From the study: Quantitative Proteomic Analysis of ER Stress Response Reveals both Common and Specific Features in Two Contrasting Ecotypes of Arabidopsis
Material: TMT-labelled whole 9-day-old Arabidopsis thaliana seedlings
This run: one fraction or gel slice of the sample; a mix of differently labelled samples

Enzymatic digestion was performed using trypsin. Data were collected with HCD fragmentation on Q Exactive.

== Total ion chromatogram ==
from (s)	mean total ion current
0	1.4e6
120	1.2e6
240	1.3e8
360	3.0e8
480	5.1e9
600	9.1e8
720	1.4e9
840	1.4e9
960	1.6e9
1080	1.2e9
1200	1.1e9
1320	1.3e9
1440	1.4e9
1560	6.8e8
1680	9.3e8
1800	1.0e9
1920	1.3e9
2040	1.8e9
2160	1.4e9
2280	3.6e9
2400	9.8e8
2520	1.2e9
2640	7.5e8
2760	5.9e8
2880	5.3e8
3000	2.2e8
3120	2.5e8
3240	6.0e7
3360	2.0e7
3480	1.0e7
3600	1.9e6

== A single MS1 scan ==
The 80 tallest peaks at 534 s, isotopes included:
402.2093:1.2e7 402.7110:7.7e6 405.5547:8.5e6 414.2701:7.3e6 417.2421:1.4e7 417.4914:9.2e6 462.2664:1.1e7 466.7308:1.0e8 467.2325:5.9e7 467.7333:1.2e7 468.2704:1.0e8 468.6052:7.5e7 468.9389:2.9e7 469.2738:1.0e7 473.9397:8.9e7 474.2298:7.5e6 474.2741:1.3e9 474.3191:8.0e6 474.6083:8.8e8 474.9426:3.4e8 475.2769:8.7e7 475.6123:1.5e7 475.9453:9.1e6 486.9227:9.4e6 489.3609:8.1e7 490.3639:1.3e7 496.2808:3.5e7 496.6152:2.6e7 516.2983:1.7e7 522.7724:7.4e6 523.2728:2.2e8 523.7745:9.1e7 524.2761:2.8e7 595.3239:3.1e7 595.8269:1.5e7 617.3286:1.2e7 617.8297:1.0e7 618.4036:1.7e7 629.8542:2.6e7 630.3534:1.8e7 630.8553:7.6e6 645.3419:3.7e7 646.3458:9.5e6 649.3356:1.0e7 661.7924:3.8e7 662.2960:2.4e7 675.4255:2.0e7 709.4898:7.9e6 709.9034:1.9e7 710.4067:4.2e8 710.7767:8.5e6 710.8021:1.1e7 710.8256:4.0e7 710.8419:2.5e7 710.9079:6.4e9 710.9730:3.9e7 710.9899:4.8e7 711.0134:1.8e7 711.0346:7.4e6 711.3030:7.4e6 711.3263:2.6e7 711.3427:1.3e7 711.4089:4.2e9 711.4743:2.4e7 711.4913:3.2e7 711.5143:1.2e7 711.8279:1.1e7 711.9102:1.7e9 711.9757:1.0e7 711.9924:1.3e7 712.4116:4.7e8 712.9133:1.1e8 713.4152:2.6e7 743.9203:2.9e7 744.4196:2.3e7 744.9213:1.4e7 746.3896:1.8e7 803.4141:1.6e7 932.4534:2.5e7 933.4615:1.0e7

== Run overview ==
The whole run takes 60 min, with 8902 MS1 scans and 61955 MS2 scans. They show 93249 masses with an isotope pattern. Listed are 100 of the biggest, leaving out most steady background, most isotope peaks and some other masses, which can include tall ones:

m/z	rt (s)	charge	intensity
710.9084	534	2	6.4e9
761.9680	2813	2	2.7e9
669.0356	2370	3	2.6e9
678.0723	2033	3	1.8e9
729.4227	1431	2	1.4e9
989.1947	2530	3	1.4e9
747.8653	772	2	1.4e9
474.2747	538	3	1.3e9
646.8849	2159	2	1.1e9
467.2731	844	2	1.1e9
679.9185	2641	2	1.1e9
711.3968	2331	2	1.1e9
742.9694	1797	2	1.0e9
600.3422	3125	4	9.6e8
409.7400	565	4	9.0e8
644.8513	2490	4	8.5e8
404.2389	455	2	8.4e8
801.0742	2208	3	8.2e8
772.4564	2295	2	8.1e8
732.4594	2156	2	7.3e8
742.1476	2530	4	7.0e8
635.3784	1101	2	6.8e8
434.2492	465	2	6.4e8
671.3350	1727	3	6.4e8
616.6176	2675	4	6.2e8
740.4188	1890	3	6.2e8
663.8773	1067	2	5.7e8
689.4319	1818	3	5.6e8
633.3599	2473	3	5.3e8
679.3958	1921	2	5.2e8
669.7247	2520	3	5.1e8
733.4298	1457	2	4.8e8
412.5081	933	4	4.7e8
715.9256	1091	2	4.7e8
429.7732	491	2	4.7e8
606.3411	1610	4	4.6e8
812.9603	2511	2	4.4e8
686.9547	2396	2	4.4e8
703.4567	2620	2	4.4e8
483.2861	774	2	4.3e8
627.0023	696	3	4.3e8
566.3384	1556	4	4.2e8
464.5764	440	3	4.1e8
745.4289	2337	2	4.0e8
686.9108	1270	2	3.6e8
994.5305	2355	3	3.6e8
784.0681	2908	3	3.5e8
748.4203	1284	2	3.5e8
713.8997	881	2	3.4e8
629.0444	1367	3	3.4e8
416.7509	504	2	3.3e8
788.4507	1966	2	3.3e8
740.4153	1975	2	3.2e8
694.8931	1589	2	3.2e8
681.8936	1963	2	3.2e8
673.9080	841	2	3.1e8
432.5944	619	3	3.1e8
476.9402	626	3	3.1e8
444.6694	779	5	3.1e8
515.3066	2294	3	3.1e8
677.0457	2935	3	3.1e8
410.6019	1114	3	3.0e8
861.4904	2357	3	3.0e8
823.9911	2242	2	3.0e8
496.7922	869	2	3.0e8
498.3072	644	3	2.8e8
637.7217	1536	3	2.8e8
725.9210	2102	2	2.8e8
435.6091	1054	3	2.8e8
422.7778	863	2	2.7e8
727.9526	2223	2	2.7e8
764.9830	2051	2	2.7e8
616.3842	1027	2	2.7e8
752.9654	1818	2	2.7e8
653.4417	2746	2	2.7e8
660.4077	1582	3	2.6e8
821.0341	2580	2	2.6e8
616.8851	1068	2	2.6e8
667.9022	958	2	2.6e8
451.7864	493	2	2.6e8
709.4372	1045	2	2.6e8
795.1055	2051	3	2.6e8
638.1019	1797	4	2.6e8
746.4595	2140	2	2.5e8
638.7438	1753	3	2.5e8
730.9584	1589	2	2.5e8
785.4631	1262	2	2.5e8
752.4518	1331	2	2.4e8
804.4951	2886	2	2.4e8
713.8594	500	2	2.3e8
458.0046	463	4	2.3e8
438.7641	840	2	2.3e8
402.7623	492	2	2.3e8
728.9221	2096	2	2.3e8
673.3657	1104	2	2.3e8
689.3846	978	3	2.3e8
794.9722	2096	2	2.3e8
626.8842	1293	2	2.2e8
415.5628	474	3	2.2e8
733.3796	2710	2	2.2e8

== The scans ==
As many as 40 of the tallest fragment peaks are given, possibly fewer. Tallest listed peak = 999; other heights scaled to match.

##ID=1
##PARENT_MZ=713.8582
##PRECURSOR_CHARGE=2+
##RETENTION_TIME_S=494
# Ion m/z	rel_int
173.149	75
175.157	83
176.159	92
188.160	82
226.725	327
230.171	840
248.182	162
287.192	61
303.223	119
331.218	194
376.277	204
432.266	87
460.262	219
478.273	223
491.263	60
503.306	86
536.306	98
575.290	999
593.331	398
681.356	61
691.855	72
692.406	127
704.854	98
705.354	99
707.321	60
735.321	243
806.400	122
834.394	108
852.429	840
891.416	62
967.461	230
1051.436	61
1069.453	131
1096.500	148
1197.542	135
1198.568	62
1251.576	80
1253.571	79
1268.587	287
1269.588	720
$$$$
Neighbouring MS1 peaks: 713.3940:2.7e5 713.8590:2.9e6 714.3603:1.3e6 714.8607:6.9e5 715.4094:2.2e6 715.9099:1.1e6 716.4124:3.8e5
Assignment: (+229.16)-TEDC(+57.02)VGC(+57.02)K(+229.16), probability 0.90
From: Photosystem I iron-sulfur center (psaC, P62090)
Interpreted peaks:
| m/z | ion |
|---|---|
| 575.29 | b3 |
| 230.17 | whole tag |
| 852.43 | y5 |
| 593.33 | y3 |
| 735.32 | b4 |
| 967.46 | y6 |
| 460.26 | b2 |
| 376.28 | y1 |
| 331.22 | b1 |
| 1096.50 | y7 |
| 692.41 | y4 |
| 806.40 | a5 |
| 303.22 | a1 |
| 834.39 | b5 |
| 705.35 | precursor-NH3²⁺ |
| 536.31 | y2 |
| 704.85 | precursor-H2O²⁺ |
| 432.27 | a2 |
| 891.42 | b6 |
| 1051.44 | b7 |
| 707.32 | a4 |

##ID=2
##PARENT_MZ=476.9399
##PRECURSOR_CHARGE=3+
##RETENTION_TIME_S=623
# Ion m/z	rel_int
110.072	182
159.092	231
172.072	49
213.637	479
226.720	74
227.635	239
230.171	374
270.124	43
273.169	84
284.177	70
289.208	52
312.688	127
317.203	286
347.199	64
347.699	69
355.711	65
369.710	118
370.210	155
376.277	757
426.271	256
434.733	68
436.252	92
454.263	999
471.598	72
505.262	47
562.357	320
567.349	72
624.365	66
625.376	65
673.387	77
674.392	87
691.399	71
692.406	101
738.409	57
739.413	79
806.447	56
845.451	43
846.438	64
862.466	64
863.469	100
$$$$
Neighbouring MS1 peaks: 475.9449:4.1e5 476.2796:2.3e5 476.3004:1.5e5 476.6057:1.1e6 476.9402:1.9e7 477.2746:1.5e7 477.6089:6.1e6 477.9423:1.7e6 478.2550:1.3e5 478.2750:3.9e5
Assignment: (+229.16)-SHLGNEWK(+229.16), probability 0.90
From: Small ribosomal subunit protein uS12y (RPS23B, P49201)
Interpreted peaks:
| m/z | ion |
|---|---|
| 454.26 | b2 |
| 376.28 | y1 |
| 230.17 | whole tag |
| 562.36 | y2 |
| 317.20 | b1 |
| 426.27 | a2 |
| 227.64 | b2²⁺ |
| 159.09 | imm. W |
| 110.07 | imm. H |
| 312.69 | b4²⁺ |
| 369.71 | b5²⁺ |
| 436.25 | b2-H2O |
| 273.17 | y2-NH3²⁺ |
| 673.39 | y3-H2O |
| 567.35 | b3 |
| 691.40 | y3 |
| 284.18 | b3²⁺ |
| 624.37 | b4 |
| 862.47 | y5 |
| 738.41 | b5 |
| 289.21 | a1 |
| 172.07 | internal GN |

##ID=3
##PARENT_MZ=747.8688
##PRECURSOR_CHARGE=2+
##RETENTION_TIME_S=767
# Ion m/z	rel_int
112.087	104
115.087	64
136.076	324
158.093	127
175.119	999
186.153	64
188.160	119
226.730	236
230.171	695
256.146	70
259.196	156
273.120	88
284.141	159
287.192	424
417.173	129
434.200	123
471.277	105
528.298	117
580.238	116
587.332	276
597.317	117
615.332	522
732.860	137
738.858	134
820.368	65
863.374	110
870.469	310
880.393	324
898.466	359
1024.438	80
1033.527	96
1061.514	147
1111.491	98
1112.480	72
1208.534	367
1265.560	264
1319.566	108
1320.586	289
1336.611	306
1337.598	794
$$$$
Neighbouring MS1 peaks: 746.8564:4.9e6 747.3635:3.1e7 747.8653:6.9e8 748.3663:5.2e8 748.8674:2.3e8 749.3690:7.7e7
Assignment: (+229.16)-GPSGSPWYGSDR, probability 0.99
From: Chlorophyll a-b binding protein 2, chloroplastic (LHCB1.1, P0CJ48) (or a close relative)
Interpreted peaks:
| m/z | ion |
|---|---|
| 175.12 | y1 |
| 230.17 | whole tag |
| 615.33 | b5 |
| 287.19 | b1 |
| 1208.53 | y11 |
| 898.47 | b7 |
| 136.08 | imm. Y |
| 880.39 | y7 |
| 870.47 | a7 |
| 1320.59 | b11 |
| 587.33 | a5 |
| 284.14 | internal PW |
| 259.20 | a1 |
| 1061.51 | b8 |
| 738.86 | precursor-H2O²⁺ |
| 417.17 | y4-NH3 |
| 158.09 | y1-NH3 |
| 434.20 | y4 |
| 597.32 | b5-H2O |
| 528.30 | b4 |
| 580.24 | y5-NH3 |
| 863.37 | y7-NH3 |
| 471.28 | b3 |
| 112.09 | imm. R-NH3 |
| 1111.49 | y10 |
| 1033.53 | a8 |
| 273.12 | y2-NH3 |
| 1024.44 | y9 |
| 1112.48 | y10+i |
| 256.15 | internal PW-CO |

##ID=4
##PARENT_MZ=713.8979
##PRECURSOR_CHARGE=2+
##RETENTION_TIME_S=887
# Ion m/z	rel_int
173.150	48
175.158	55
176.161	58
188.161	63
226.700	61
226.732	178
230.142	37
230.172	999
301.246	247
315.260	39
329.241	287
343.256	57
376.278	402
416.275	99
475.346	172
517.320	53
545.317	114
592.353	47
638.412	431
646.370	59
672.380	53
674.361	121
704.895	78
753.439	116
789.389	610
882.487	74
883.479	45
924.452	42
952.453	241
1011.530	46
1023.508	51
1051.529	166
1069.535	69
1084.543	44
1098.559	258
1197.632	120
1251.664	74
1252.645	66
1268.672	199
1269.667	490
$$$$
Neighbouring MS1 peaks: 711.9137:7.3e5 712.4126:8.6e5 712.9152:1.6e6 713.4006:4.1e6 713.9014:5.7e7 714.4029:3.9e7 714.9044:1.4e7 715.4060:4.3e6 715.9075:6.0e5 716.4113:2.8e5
Assignment: (+229.16)-VSEEDYVK(+229.16), probability 0.90
From: 5-methyltetrahydropteroyltriglutamate--homocysteine methyltransferase 1 (MS1, O50008)
Interpreted peaks:
| m/z | ion |
|---|---|
| 230.17 | whole tag |
| 789.39 | b5 |
| 638.41 | y3 |
| 376.28 | y1 |
| 329.24 | b1 |
| 1098.56 | y7 |
| 301.25 | a1 |
| 952.45 | b6 |
| 475.35 | y2 |
| 1051.53 | b7 |
| 674.36 | b4 |
| 753.44 | y4 |
| 545.32 | b3 |
| 416.28 | b2 |
| 704.90 | precursor-H2O²⁺ |
| 882.49 | y5 |
| 646.37 | a4 |
| 517.32 | a3 |
| 1011.53 | y6 |
| 883.48 | y5+i |
| 924.45 | a6 |

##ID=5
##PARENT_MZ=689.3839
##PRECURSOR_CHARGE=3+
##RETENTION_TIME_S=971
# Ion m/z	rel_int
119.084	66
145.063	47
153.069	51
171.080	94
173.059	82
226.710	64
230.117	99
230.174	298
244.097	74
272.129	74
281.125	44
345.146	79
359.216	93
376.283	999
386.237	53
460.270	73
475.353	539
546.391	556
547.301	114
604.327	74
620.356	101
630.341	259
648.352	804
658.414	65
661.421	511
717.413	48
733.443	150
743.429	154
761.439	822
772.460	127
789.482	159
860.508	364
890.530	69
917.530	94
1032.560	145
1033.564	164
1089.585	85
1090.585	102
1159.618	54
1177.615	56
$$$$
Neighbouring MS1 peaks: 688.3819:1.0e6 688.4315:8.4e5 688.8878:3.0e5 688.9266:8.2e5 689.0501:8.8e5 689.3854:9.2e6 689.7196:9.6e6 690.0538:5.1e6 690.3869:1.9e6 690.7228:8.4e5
Assignment: (+229.16)-ETSTIVGDGSTQDAVK(+229.16), probability 0.99
From: Chaperonin 60 subunit beta 1, chloroplastic (CPN60B1, P21240)
Interpreted peaks:
| m/z | ion |
|---|---|
| 376.28 | y1 |
| 761.44 | b5 |
| 648.35 | b4 |
| 546.39 | y3 |
| 475.35 | y2 |
| 661.42 | y4 |
| 860.51 | b6 |
| 230.17 | whole tag |
| 630.34 | b4-H2O |
| 1033.56 | precursor²⁺ |
| 789.48 | y5 |
| 743.43 | b5-H2O |
| 733.44 | a5 |
| 1032.56 | b8 |
| 772.46 | y5-NH3 |
| 547.30 | b3 |
| 1090.59 | b9+i |
| 620.36 | a4 |
| 230.12 | internal TQ |
| 917.53 | b7 |
| 359.22 | b1 |
| 1089.59 | b9 |
| 173.06 | internal GD |
| 345.15 | internal TQD |
| 272.13 | internal VGD |
| 244.10 | internal QD |
| 460.27 | b2 |
| 890.53 | y6 |
| 386.24 | y5-H2O²⁺ |
| 145.06 | internal GS |

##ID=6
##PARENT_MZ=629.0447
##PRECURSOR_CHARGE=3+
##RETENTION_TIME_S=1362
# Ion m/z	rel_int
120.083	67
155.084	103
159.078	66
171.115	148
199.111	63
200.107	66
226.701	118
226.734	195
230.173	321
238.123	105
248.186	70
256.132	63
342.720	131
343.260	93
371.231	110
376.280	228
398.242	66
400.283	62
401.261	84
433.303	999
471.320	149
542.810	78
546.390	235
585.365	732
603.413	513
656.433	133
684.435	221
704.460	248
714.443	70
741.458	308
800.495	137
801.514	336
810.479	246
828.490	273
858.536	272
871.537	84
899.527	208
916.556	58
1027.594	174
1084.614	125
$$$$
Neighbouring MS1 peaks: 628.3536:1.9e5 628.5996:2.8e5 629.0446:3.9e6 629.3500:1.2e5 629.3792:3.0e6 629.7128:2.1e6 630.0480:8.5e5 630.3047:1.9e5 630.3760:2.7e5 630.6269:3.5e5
Assignment: (+229.16)-LGANVGSAQGPTGLGK(+229.16), probability 0.99
From: Photosystem II CP43 reaction center protein (psbC, P56778)
Interpreted peaks:
| m/z | ion |
|---|---|
| 433.30 | y2 |
| 585.37 | b4 |
| 603.41 | y4 |
| 801.51 | y6 |
| 230.17 | whole tag |
| 741.46 | b6 |
| 828.49 | b7 |
| 858.54 | y7 |
| 704.46 | y5 |
| 810.48 | b7-H2O |
| 546.39 | y3 |
| 376.28 | y1 |
| 684.44 | b5 |
| 899.53 | b8 |
| 1027.59 | b9 |
| 471.32 | b3 |
| 171.12 | internal GL |
| 800.50 | a7 |
| 656.43 | a5 |
| 1084.61 | b10 |
| 238.12 | internal GPT-H2O |
| 155.08 | internal GP |
| 343.26 | b1 |
| 401.26 | y6²⁺ |
| 871.54 | a8 |
| 159.08 | internal SA |
| 200.11 | internal AQ |
| 256.13 | internal GPT |
| 199.11 | internal PT |
| 400.28 | b2 |

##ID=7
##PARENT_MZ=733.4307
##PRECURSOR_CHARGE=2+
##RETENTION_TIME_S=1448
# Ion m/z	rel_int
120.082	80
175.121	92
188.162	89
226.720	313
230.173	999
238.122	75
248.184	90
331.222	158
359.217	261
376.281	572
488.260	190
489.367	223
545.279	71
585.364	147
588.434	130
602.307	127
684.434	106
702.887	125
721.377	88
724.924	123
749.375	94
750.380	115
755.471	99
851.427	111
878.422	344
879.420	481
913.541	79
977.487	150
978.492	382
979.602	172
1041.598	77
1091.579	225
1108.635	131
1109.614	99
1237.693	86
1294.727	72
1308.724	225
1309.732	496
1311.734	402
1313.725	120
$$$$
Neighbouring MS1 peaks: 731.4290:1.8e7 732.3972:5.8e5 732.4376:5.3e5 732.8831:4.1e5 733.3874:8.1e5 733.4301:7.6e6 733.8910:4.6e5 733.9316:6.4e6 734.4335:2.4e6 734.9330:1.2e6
Assignment: (+229.16)-EEGGFEVIK(+229.16), probability 0.99
From: Glutamine synthetase, chloroplastic/mitochondrial (GLN2, Q43127)
Interpreted peaks:
| m/z | ion |
|---|---|
| 230.17 | whole tag |
| 376.28 | y1 |
| 878.42 | b6 |
| 359.22 | b1 |
| 489.37 | y2 |
| 488.26 | b2 |
| 331.22 | a1 |
| 977.49 | b7 |
| 588.43 | y3 |
| 602.31 | b4 |
| 724.92 | precursor-NH3²⁺ |
| 749.38 | b5 |
| 721.38 | a5 |
| 120.08 | imm. F |
| 545.28 | b3 |

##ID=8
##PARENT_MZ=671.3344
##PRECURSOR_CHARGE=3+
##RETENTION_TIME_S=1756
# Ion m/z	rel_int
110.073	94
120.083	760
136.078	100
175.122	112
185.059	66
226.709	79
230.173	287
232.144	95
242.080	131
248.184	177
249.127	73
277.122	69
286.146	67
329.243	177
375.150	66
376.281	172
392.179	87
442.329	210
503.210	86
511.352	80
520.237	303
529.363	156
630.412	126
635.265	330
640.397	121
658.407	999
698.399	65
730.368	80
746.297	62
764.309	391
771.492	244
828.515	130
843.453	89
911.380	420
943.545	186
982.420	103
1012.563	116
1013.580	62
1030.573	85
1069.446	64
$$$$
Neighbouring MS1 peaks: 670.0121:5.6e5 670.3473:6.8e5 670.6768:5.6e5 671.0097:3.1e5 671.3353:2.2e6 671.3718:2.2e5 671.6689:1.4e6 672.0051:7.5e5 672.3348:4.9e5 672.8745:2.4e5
Assignment: (+229.16)-VISELGDSAFEDQC(+57.02)GR, probability 0.99
From: Beta carbonic anhydrase 1, chloroplastic (BCA1, P27140)
Interpreted peaks:
| m/z | ion |
|---|---|
| 658.41 | b4 |
| 120.08 | imm. F |
| 911.38 | y7 |
| 764.31 | y6 |
| 635.27 | y5 |
| 520.24 | y4 |
| 230.17 | whole tag |
| 771.49 | b5 |
| 442.33 | b2 |
| 943.55 | b7 |
| 329.24 | b1 |
| 529.36 | b3 |
| 828.52 | b6 |
| 630.41 | a4 |
| 640.40 | b4-H2O |
| 1012.56 | b8-H2O |
| 175.12 | y1 |
| 982.42 | y8 |
| 232.14 | y2 |
| 392.18 | y3 |
| 503.21 | y4-NH3 |
| 1030.57 | b8 |
| 511.35 | b3-H2O |
| 249.13 | internal FE-CO |
| 277.12 | internal FE |
| 286.15 | internal LGD |
| 375.15 | y3-NH3 |
| 1069.45 | y9 |
| 746.30 | y6-H2O |
| 1013.58 | b8-H2O+i |

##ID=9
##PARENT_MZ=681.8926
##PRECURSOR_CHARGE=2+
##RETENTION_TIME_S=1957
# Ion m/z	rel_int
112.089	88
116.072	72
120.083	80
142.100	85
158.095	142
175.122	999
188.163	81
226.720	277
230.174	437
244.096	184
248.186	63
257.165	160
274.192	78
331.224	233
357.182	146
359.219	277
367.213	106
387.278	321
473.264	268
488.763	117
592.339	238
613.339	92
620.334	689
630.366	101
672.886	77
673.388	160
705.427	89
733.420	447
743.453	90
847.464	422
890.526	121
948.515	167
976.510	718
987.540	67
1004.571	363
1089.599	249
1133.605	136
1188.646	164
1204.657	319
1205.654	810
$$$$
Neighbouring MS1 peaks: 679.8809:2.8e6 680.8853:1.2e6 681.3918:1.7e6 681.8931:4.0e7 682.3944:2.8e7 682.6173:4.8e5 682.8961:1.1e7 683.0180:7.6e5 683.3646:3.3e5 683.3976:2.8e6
Assignment: (+229.16)-ENFINELVR, probability 0.99
From: Large ribosomal subunit protein uL30x (RPL7C, P60039) (or a close relative)
Interpreted peaks:
| m/z | ion |
|---|---|
| 175.12 | y1 |
| 976.51 | b6 |
| 620.33 | b3 |
| 733.42 | b4 |
| 230.17 | whole tag |
| 847.46 | b5 |
| 1004.57 | y8 |
| 387.28 | y3 |
| 359.22 | b1 |
| 473.26 | b2 |
| 1089.60 | b7 |
| 592.34 | a3 |
| 331.22 | a1 |
| 244.10 | internal NE |
| 948.52 | a6 |
| 257.17 | y2-NH3 |
| 357.18 | internal INE |
| 158.10 | y1-NH3 |
| 890.53 | y7 |
| 630.37 | y5 |
| 613.34 | y5-NH3 |
| 743.45 | y6 |
| 705.43 | a4 |
| 112.09 | imm. R-NH3 |
| 120.08 | imm. F |
| 274.19 | y2 |
| 672.89 | precursor-H2O²⁺ |
| 987.54 | y8-NH3 |

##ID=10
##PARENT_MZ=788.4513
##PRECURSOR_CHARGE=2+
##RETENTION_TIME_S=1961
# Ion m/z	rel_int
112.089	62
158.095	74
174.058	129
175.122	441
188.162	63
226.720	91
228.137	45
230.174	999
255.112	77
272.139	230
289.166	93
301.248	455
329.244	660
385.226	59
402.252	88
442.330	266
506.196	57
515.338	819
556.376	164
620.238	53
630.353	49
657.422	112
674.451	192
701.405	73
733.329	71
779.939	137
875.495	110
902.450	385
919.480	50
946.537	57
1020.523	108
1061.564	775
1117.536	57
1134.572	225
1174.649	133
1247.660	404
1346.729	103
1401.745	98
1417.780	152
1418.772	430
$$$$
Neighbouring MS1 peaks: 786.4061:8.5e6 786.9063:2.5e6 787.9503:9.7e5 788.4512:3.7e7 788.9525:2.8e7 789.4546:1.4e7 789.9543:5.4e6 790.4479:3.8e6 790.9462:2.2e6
Assignment: (+229.16)-VINTW(+31.99)ADIINR, probability 0.90
From: Photosystem II protein D1 (psbA, P83755)
Interpreted peaks:
| m/z | ion |
|---|---|
| 230.17 | whole tag |
| 515.34 | y4 |
| 1061.56 | b7 |
| 329.24 | b1 |
| 301.25 | a1 |
| 175.12 | y1 |
| 1247.66 | y10 |
| 902.45 | y7-NH3 |
| 442.33 | b2 |
| 272.14 | y2-NH3 |
| 1134.57 | y9 |
| 556.38 | b3 |
| 779.94 | precursor-NH3²⁺ |
| 1174.65 | b8 |
| 657.42 | b4 |
| 875.50 | b5 |
| 1020.52 | y8 |
| 289.17 | y2 |
| 402.25 | y3 |
| 158.10 | y1-NH3 |
| 701.41 | y6 |
| 112.09 | imm. R-NH3 |
| 385.23 | y3-NH3 |
| 1117.54 | y9-NH3 |
| 506.20 | internal TW(+31.99)AD |
| 946.54 | b6 |
| 919.48 | y7 |
| 228.14 | internal IN |

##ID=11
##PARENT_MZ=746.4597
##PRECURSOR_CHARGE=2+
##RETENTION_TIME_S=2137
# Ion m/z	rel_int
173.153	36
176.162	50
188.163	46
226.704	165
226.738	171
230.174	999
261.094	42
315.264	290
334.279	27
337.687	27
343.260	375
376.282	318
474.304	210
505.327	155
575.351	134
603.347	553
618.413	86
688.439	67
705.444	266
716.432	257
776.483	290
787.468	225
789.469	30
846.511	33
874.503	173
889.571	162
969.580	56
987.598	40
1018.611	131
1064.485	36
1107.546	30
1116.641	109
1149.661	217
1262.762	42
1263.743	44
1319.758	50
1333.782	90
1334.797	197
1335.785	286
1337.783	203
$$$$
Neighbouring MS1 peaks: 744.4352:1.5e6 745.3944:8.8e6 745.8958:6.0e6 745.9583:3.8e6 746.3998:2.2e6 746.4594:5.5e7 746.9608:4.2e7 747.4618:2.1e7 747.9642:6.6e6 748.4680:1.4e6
Assignment: (+229.16)-IMEIASLEK(+229.16), probability 0.99
From: Large ribosomal subunit protein eL22z (RPL22B, Q9M9W1) (or a close relative)
Interpreted peaks:
| m/z | ion |
|---|---|
| 230.17 | whole tag |
| 603.35 | b3 |
| 343.26 | b1 |
| 376.28 | y1 |
| 776.48 | y5 |
| 315.26 | a1 |
| 705.44 | y4 |
| 716.43 | b4 |
| 787.47 | b5 |
| 1149.66 | y8 |
| 474.30 | b2 |
| 874.50 | b6 |
| 889.57 | y6 |
| 505.33 | y2 |
| 575.35 | a3 |
| 1018.61 | y7 |
| 1116.64 | b8 |
| 618.41 | y3 |
| 688.44 | a4 |
| 969.58 | b7-H2O |
| 261.09 | internal ME |
| 987.60 | b7 |
| 846.51 | a6 |

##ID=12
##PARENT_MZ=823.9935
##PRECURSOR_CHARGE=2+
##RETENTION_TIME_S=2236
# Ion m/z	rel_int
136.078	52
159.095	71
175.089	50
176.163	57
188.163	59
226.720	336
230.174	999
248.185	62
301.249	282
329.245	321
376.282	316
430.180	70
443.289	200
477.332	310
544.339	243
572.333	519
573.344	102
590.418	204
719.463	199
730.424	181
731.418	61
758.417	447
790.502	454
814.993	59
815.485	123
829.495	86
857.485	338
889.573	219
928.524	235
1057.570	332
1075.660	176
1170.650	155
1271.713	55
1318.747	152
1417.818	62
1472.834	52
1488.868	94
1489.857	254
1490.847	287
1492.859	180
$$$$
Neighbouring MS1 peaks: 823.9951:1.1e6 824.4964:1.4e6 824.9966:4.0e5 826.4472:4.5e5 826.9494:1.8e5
Assignment: (+229.16)-VNEWVAEITK(+229.16), probability 0.99
From: Glutathione S-transferase F2 (GSTF2, P46422) (or a close relative)
Interpreted peaks:
| m/z | ion |
|---|---|
| 230.17 | whole tag |
| 572.33 | b3 |
| 790.50 | y5 |
| 758.42 | b4 |
| 857.49 | b5 |
| 1057.57 | b7 |
| 329.25 | b1 |
| 376.28 | y1 |
| 477.33 | y2 |
| 301.25 | a1 |
| 544.34 | a3 |
| 928.52 | b6 |
| 889.57 | y6 |
| 590.42 | y3 |
| 443.29 | b2 |
| 719.46 | y4 |
| 730.42 | a4 |
| 1075.66 | y7 |
| 1170.65 | b8 |
| 1318.75 | y9 |
| 815.49 | precursor-NH3²⁺ |
| 573.34 | b3+i |
| 829.50 | a5 |
| 159.10 | imm. W |
| 430.18 | internal NEW |
| 731.42 | a4+i |
| 814.99 | precursor-H2O²⁺ |
| 1271.71 | b9 |

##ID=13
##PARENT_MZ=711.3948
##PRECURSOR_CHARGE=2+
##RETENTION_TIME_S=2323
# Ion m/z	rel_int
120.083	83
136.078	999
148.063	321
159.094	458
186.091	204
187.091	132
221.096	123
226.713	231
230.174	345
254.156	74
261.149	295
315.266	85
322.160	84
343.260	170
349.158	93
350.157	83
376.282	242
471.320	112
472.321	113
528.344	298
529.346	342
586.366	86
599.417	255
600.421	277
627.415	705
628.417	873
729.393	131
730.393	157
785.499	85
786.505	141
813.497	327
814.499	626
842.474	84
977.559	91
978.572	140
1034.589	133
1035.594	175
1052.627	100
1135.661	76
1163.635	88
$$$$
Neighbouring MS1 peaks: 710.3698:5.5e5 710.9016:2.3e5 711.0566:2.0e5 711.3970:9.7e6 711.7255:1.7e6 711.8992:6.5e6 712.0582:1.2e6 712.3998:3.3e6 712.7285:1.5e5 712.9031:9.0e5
Assignment: (+229.16)-IQGVWYGQLE, probability 0.50; or (+229.16)-IQGVWYGQIE, probability 0.50
I/L variants: identical fragment masses.
From: Oxygen-evolving enhancer protein 1-2, chloroplastic (PSBO2, Q9S841) (or a close relative)
Interpreted peaks (first sequence):
| m/z | ion |
|---|---|
| 136.08 | imm. Y |
| 627.42 | b4 |
| 159.09 | imm. W |
| 230.17 | whole tag |
| 813.50 | b5 |
| 148.06 | y1 |
| 528.34 | b3 |
| 261.15 | y2 |
| 599.42 | a4 |
| 343.26 | b1 |
| 471.32 | b2 |
| 349.16 | internal YGQ |
| 785.50 | a5 |
| 315.27 | a1 |

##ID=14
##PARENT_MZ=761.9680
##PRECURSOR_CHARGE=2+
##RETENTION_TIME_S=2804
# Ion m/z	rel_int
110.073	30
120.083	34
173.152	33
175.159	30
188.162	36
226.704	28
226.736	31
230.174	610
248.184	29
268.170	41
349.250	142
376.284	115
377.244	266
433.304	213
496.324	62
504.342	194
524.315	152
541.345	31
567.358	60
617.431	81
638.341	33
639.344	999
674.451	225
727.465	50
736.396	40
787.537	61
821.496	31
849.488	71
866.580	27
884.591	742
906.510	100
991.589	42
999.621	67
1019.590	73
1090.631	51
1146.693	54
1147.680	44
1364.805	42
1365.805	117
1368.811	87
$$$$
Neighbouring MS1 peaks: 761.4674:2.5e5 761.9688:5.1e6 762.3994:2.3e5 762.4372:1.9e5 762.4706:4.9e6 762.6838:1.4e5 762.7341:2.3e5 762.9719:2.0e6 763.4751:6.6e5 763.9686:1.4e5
Assignment: (+229.16)-FFDPLGLAGK(+229.16), probability 0.99
From: Chlorophyll a-b binding protein, chloroplastic (AN1_LOCUS1714, A0A654EA44)
Interpreted peaks:
| m/z | ion |
|---|---|
| 639.34 | b3 |
| 884.59 | y7 |
| 230.17 | whole tag |
| 377.24 | b1 |
| 674.45 | y5 |
| 433.30 | y2 |
| 504.34 | y3 |
| 524.32 | b2 |
| 349.25 | a1 |
| 376.28 | y1 |
| 906.51 | b6 |
| 617.43 | y4 |
| 1019.59 | b7 |
| 849.49 | b5 |
| 999.62 | y8 |
| 496.32 | a2 |
| 787.54 | y6 |
| 1146.69 | y9 |
| 1090.63 | b8 |
| 1147.68 | y9+i |
| 991.59 | a7 |
| 268.17 | internal PLG |
| 736.40 | b4 |
| 120.08 | imm. F |
| 821.50 | a5 |

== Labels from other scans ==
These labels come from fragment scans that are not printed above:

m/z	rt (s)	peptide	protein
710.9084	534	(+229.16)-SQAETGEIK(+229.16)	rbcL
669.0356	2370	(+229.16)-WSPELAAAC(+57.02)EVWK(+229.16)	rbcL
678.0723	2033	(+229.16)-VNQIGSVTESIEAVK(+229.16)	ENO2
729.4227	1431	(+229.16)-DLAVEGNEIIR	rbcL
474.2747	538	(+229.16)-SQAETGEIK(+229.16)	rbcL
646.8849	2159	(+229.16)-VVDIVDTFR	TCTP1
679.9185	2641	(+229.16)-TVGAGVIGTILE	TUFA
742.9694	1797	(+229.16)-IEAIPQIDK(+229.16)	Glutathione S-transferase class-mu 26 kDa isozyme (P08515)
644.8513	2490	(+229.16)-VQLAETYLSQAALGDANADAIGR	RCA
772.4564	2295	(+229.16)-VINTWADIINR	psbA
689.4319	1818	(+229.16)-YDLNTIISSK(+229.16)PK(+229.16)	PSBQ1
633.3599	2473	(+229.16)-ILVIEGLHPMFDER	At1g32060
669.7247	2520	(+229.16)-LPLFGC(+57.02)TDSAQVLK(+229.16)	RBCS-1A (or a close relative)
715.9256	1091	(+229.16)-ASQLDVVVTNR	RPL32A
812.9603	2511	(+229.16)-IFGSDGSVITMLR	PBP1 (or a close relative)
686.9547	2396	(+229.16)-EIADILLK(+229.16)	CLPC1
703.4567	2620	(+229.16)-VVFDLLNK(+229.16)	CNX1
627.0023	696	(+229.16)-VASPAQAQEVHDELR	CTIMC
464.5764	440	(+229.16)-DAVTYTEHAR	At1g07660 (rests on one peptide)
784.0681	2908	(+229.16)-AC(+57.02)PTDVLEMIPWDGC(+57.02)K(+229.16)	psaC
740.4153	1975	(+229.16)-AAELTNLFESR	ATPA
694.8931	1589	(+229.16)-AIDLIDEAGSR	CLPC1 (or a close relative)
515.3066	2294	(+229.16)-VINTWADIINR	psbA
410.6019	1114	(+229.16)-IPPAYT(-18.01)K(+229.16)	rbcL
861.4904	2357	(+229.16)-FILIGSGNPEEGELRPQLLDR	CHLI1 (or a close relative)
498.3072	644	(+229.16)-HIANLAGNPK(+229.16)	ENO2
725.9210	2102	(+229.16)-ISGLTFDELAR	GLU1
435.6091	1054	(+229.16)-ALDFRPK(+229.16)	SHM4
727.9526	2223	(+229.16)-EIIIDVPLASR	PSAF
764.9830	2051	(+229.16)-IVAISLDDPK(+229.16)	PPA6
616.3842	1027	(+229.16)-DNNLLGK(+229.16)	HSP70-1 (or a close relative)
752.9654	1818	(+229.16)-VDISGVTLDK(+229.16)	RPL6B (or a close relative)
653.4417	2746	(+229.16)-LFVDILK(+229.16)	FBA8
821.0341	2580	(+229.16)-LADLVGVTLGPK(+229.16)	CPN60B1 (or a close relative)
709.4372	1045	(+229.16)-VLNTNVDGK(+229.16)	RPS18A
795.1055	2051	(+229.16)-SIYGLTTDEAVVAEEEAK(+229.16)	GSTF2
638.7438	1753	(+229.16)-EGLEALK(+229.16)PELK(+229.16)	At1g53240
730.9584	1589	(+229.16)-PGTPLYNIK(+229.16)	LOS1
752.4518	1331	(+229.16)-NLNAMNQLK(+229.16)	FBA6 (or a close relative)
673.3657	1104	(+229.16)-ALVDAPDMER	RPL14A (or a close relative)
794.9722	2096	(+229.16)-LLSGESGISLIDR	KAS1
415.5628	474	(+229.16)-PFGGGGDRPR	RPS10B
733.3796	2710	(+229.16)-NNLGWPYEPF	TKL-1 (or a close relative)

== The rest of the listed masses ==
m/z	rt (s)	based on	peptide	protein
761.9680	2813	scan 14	(+229.16)-FFDPLGLAGK(+229.16)	Chlorophyll a-b binding protein, chloroplastic (A0A654EA44)
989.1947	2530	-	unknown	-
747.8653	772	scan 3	(+229.16)-GPSGSPWYGSDR	LHCB1.1 (or a close relative)
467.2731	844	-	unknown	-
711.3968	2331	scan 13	(+229.16)-IQGVWYGQLE (I or L uncertain)	PSBO2 (or a close relative)
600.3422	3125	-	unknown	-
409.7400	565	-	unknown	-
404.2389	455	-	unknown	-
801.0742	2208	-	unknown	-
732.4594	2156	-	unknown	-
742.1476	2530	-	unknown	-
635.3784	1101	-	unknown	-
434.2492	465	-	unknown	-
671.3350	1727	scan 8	(+229.16)-VISELGDSAFEDQC(+57.02)GR	BCA1
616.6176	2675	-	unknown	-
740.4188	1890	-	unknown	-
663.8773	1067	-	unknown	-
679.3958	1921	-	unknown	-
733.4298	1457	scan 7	(+229.16)-EEGGFEVIK(+229.16)	GLN2
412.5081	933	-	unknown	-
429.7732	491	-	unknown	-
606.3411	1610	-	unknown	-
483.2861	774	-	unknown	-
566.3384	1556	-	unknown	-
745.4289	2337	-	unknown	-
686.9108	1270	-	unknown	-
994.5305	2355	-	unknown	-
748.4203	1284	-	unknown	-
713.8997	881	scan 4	(+229.16)-VSEEDYVK(+229.16)	MS1
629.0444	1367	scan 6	(+229.16)-LGANVGSAQGPTGLGK(+229.16)	psbC
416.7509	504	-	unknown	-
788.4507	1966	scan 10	(+229.16)-VINTW(+31.99)ADIINR	psbA
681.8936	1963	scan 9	(+229.16)-ENFINELVR	RPL7C (or a close relative)
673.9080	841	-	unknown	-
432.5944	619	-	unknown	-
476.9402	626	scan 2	(+229.16)-SHLGNEWK(+229.16)	RPS23B
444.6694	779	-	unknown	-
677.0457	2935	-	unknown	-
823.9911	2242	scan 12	(+229.16)-VNEWVAEITK(+229.16)	GSTF2 (or a close relative)
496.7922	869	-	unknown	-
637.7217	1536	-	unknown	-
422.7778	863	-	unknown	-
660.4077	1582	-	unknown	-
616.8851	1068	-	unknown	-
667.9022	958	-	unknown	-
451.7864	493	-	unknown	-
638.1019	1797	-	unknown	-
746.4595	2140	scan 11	(+229.16)-IMEIASLEK(+229.16)	RPL22B (or a close relative)
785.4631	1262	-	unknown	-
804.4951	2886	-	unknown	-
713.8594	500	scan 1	(+229.16)-TEDC(+57.02)VGC(+57.02)K(+229.16)	psaC
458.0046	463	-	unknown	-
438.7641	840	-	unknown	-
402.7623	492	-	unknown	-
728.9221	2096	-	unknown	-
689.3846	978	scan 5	(+229.16)-ETSTIVGDGSTQDAVK(+229.16)	CPN60B1
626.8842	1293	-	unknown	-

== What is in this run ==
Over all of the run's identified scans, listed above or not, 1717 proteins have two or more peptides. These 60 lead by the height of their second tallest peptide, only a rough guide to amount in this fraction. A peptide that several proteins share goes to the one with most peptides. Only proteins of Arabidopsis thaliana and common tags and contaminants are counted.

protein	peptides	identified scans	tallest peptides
Ribulose bisphosphate carboxylase large chain (rbcL, O03042)	34	140	6.4e9 2.6e9 1.4e9
Chaperone protein ClpC1, chloroplastic (CLPC1, Q9FI56)	10	20	4.4e8 3.2e8 1.2e8
Bifunctional enolase 2/transcriptional activator (ENO2, P25696)	10	28	1.8e9 2.8e8 7.5e7
Heat shock 70 kDa protein 1 (HSP70-1, P22953)	20	53	7.1e8 2.7e8 1.7e8
Glutathione S-transferase F2 (GSTF2, P46422)	7	15	3.0e8 2.6e8 7.8e6
Photosystem I iron-sulfur center (psaC, P62090)	4	35	3.5e8 2.3e8 1.3e7
Chaperonin 60 subunit beta 1, chloroplastic (CPN60B1, P21240)	13	28	2.6e8 2.3e8 1.7e8
Glutathione S-transferase class-mu 26 kDa isozyme (P08515, Schistosoma japonicum)	3	5	1.0e9 1.9e8 3.2e6
Glycolate oxidase 1 (GLO1, Q9LRR9)	14	33	1.8e8 1.7e8 8.7e7
Chaperonin 60 subunit alpha 1, chloroplastic (CPN60A1, P21238)	8	19	6.6e8 1.7e8 1.1e7
29 kDa ribonucleoprotein, chloroplastic (CP29A, Q43349)	5	15	1.8e8 1.7e8 1.5e6
Photosystem II CP47 reaction center protein (psbB, P56777)	5	37	2.0e8 1.6e8 2.0e7
Glyceraldehyde-3-phosphate dehydrogenase GAPC2, cytosolic (GAPC2, Q9FX54)	9	32	3.2e8 1.6e8 1.4e8
Serine hydroxymethyltransferase 1, mitochondrial (SHM1, Q9SZJ5)	7	28	1.7e8 1.5e8 7.9e7
Calnexin homolog 1 (CNX1, P29402)	6	15	4.4e8 1.5e8 5.0e7
Fructose-bisphosphate aldolase 6, cytosolic (FBA6, Q9SJQ9)	7	14	2.4e8 1.5e8 4.9e7
Chlorophyll a-b binding protein CP26, chloroplastic (LHCB5, Q9XF89)	6	19	2.1e8 1.4e8 6.0e7
Phosphoribulokinase, chloroplastic (At1g32060, P25697)	8	22	5.3e8 1.3e8 1.2e8
Beta carbonic anhydrase 1, chloroplastic (BCA1, P27140)	3	11	6.4e8 1.3e8 6.2e6
Photosystem I reaction center subunit II-2, chloroplastic (PSAD2, Q9SA56) (or a close relative)	4	9	1.7e8 1.3e8 3.3e7
Transketolase-1, chloroplastic (TKL-1, Q8RWV0)	14	34	2.2e8 1.2e8 8.9e7
Phosphoglycerate kinase 1, chloroplastic (PGK1, Q9LD57)	8	14	1.4e8 1.2e8 7.3e7
Soluble inorganic pyrophosphatase 6, chloroplastic (PPA6, Q9LXC9)	4	5	2.7e8 1.2e8 6.3e6
ATP synthase subunit beta, chloroplastic (atpB, P19366)	19	49	1.4e8 1.1e8 8.7e7
Ferredoxin-dependent glutamate synthase 1, chloroplastic/mitochondrial (GLU1, Q9ZNZ7)	14	47	2.8e8 1.1e8 6.8e7
Photosystem II CP43 reaction center protein (psbC, P56778)	4	8	3.4e8 1.1e8 2.5e6
Cytosolic isocitrate dehydrogenase [NADP] (CICDH, Q9SRZ6)	8	21	1.5e8 1.0e8 5.0e7
ATP synthase subunit alpha, mitochondrial (ATPA, P92549)	7	19	3.2e8 1.0e8 9.1e7
5-methyltetrahydropteroyltriglutamate--homocysteine methyltransferase 1 (MS1, O50008)	15	30	3.4e8 9.5e7 2.0e7
Obg-like ATPase 1 (YchF1, Q9SA73)	4	12	1.2e8 9.0e7 6.6e6
Heat shock 70 kDa protein BIP2 (BIP2, Q39043) (or a close relative)	5	13	1.7e8 8.8e7 2.9e7
Small ribosomal subunit protein eS4z (RPS4A, Q93VH9) (or a close relative)	6	10	1.6e8 8.8e7 7.2e7
Glutathione S-transferase F10 (GSTF10, P42761)	4	5	1.3e8 8.8e7 6.7e6
ATP sulfurylase 1, chloroplastic (APS1, Q9LIK9)	6	13	1.2e8 8.3e7 1.1e7
Actin-8 (ACT8, Q96293) (or a close relative)	7	18	1.7e8 8.1e7 3.0e6
Small ribosomal subunit protein uS9z (RPS16A, Q9SK22) (or a close relative)	2	10	1.8e8 7.4e7
NADH dehydrogenase [ubiquinone] iron-sulfur protein 3 (NAD9, Q95748)	2	4	7.8e7 7.3e7
Ketol-acid reductoisomerase, chloroplastic (At3g58610, Q05758)	5	8	8.3e7 7.1e7 7.7e6
5-methyltetrahydropteroyltriglutamate--homocysteine methyltransferase 2 (MS2, Q9SRV5)	5	13	1.4e8 6.8e7 6.6e6
Chlorophyll a-b binding protein, chloroplastic (AN1_LOCUS1714, A0A654EA44)	5	10	2.7e9 6.7e7 2.2e6
Large ribosomal subunit protein uL22y (RPL17B, P51413)	4	7	8.7e7 6.6e7 1.5e6
Glutamate--glyoxylate aminotransferase 1 (GGAT1, Q9LR30)	6	25	2.0e8 6.5e7 5.3e6
Glutamine synthetase, chloroplastic/mitochondrial (GLN2, Q43127)	6	11	4.8e8 6.5e7 6.3e7
Photosystem I reaction center subunit III, chloroplastic (PSAF, Q9SHE8)	4	11	2.7e8 6.4e7 4.8e7
Large ribosomal subunit protein uL15c (RPL15, P25873)	3	4	7.2e7 6.0e7 5.0e6
Small ribosomal subunit protein uS2z (RPSaA, Q08682)	3	6	9.0e7 5.9e7 9.6e5
Small ribosomal subunit protein uS17z (RPS11A, P16181)	3	4	1.2e8 5.9e7 8.1e6
Eukaryotic initiation factor 4A-1 (EIF4A1, P41376)	6	13	8.3e7 5.8e7 1.0e7
Protein disulfide-isomerase like 2-1 (PDIL2-1, O22263)	6	14	6.0e7 5.7e7 1.4e7
3-isopropylmalate dehydrogenase 1, chloroplastic (IMDH1, Q9FMT1)	5	12	6.1e7 5.6e7 3.5e7
Large ribosomal subunit protein eL14z (RPL14A, Q9SIM4)	2	10	2.3e8 5.6e7
Peroxiredoxin Q, chloroplastic (PRXQ, Q9LU86)	2	8	1.4e8 5.4e7
ATP synthase subunit alpha, chloroplastic (atpA, P56757)	10	31	8.9e7 5.3e7 2.6e7
ATP synthase subunit beta-1, mitochondrial (At5g08670, P83483) (or a close relative)	9	22	7.0e7 5.2e7 4.9e7
Elongation factor 1-alpha 1 (A1, P0DH99)	13	30	5.2e7 5.1e7 3.2e7
L-ascorbate peroxidase 3 (APX3, Q42564)	5	10	5.5e7 5.0e7 3.7e6
Serine--glyoxylate aminotransferase (AGT1, Q56YA5)	5	17	8.5e7 4.9e7 3.8e6
Small ribosomal subunit protein uS13z/uS13y/uS13x (RPS18A, P34788)	5	15	2.6e8 4.9e7 2.1e7
Cell division control protein 48 homolog A (CDC48A, P54609) (or a close relative)	6	13	8.4e7 4.9e7 1.4e6
Malate dehydrogenase 1, mitochondrial (At1g53240, Q9ZP06)	7	10	2.5e8 4.9e7 2.8e7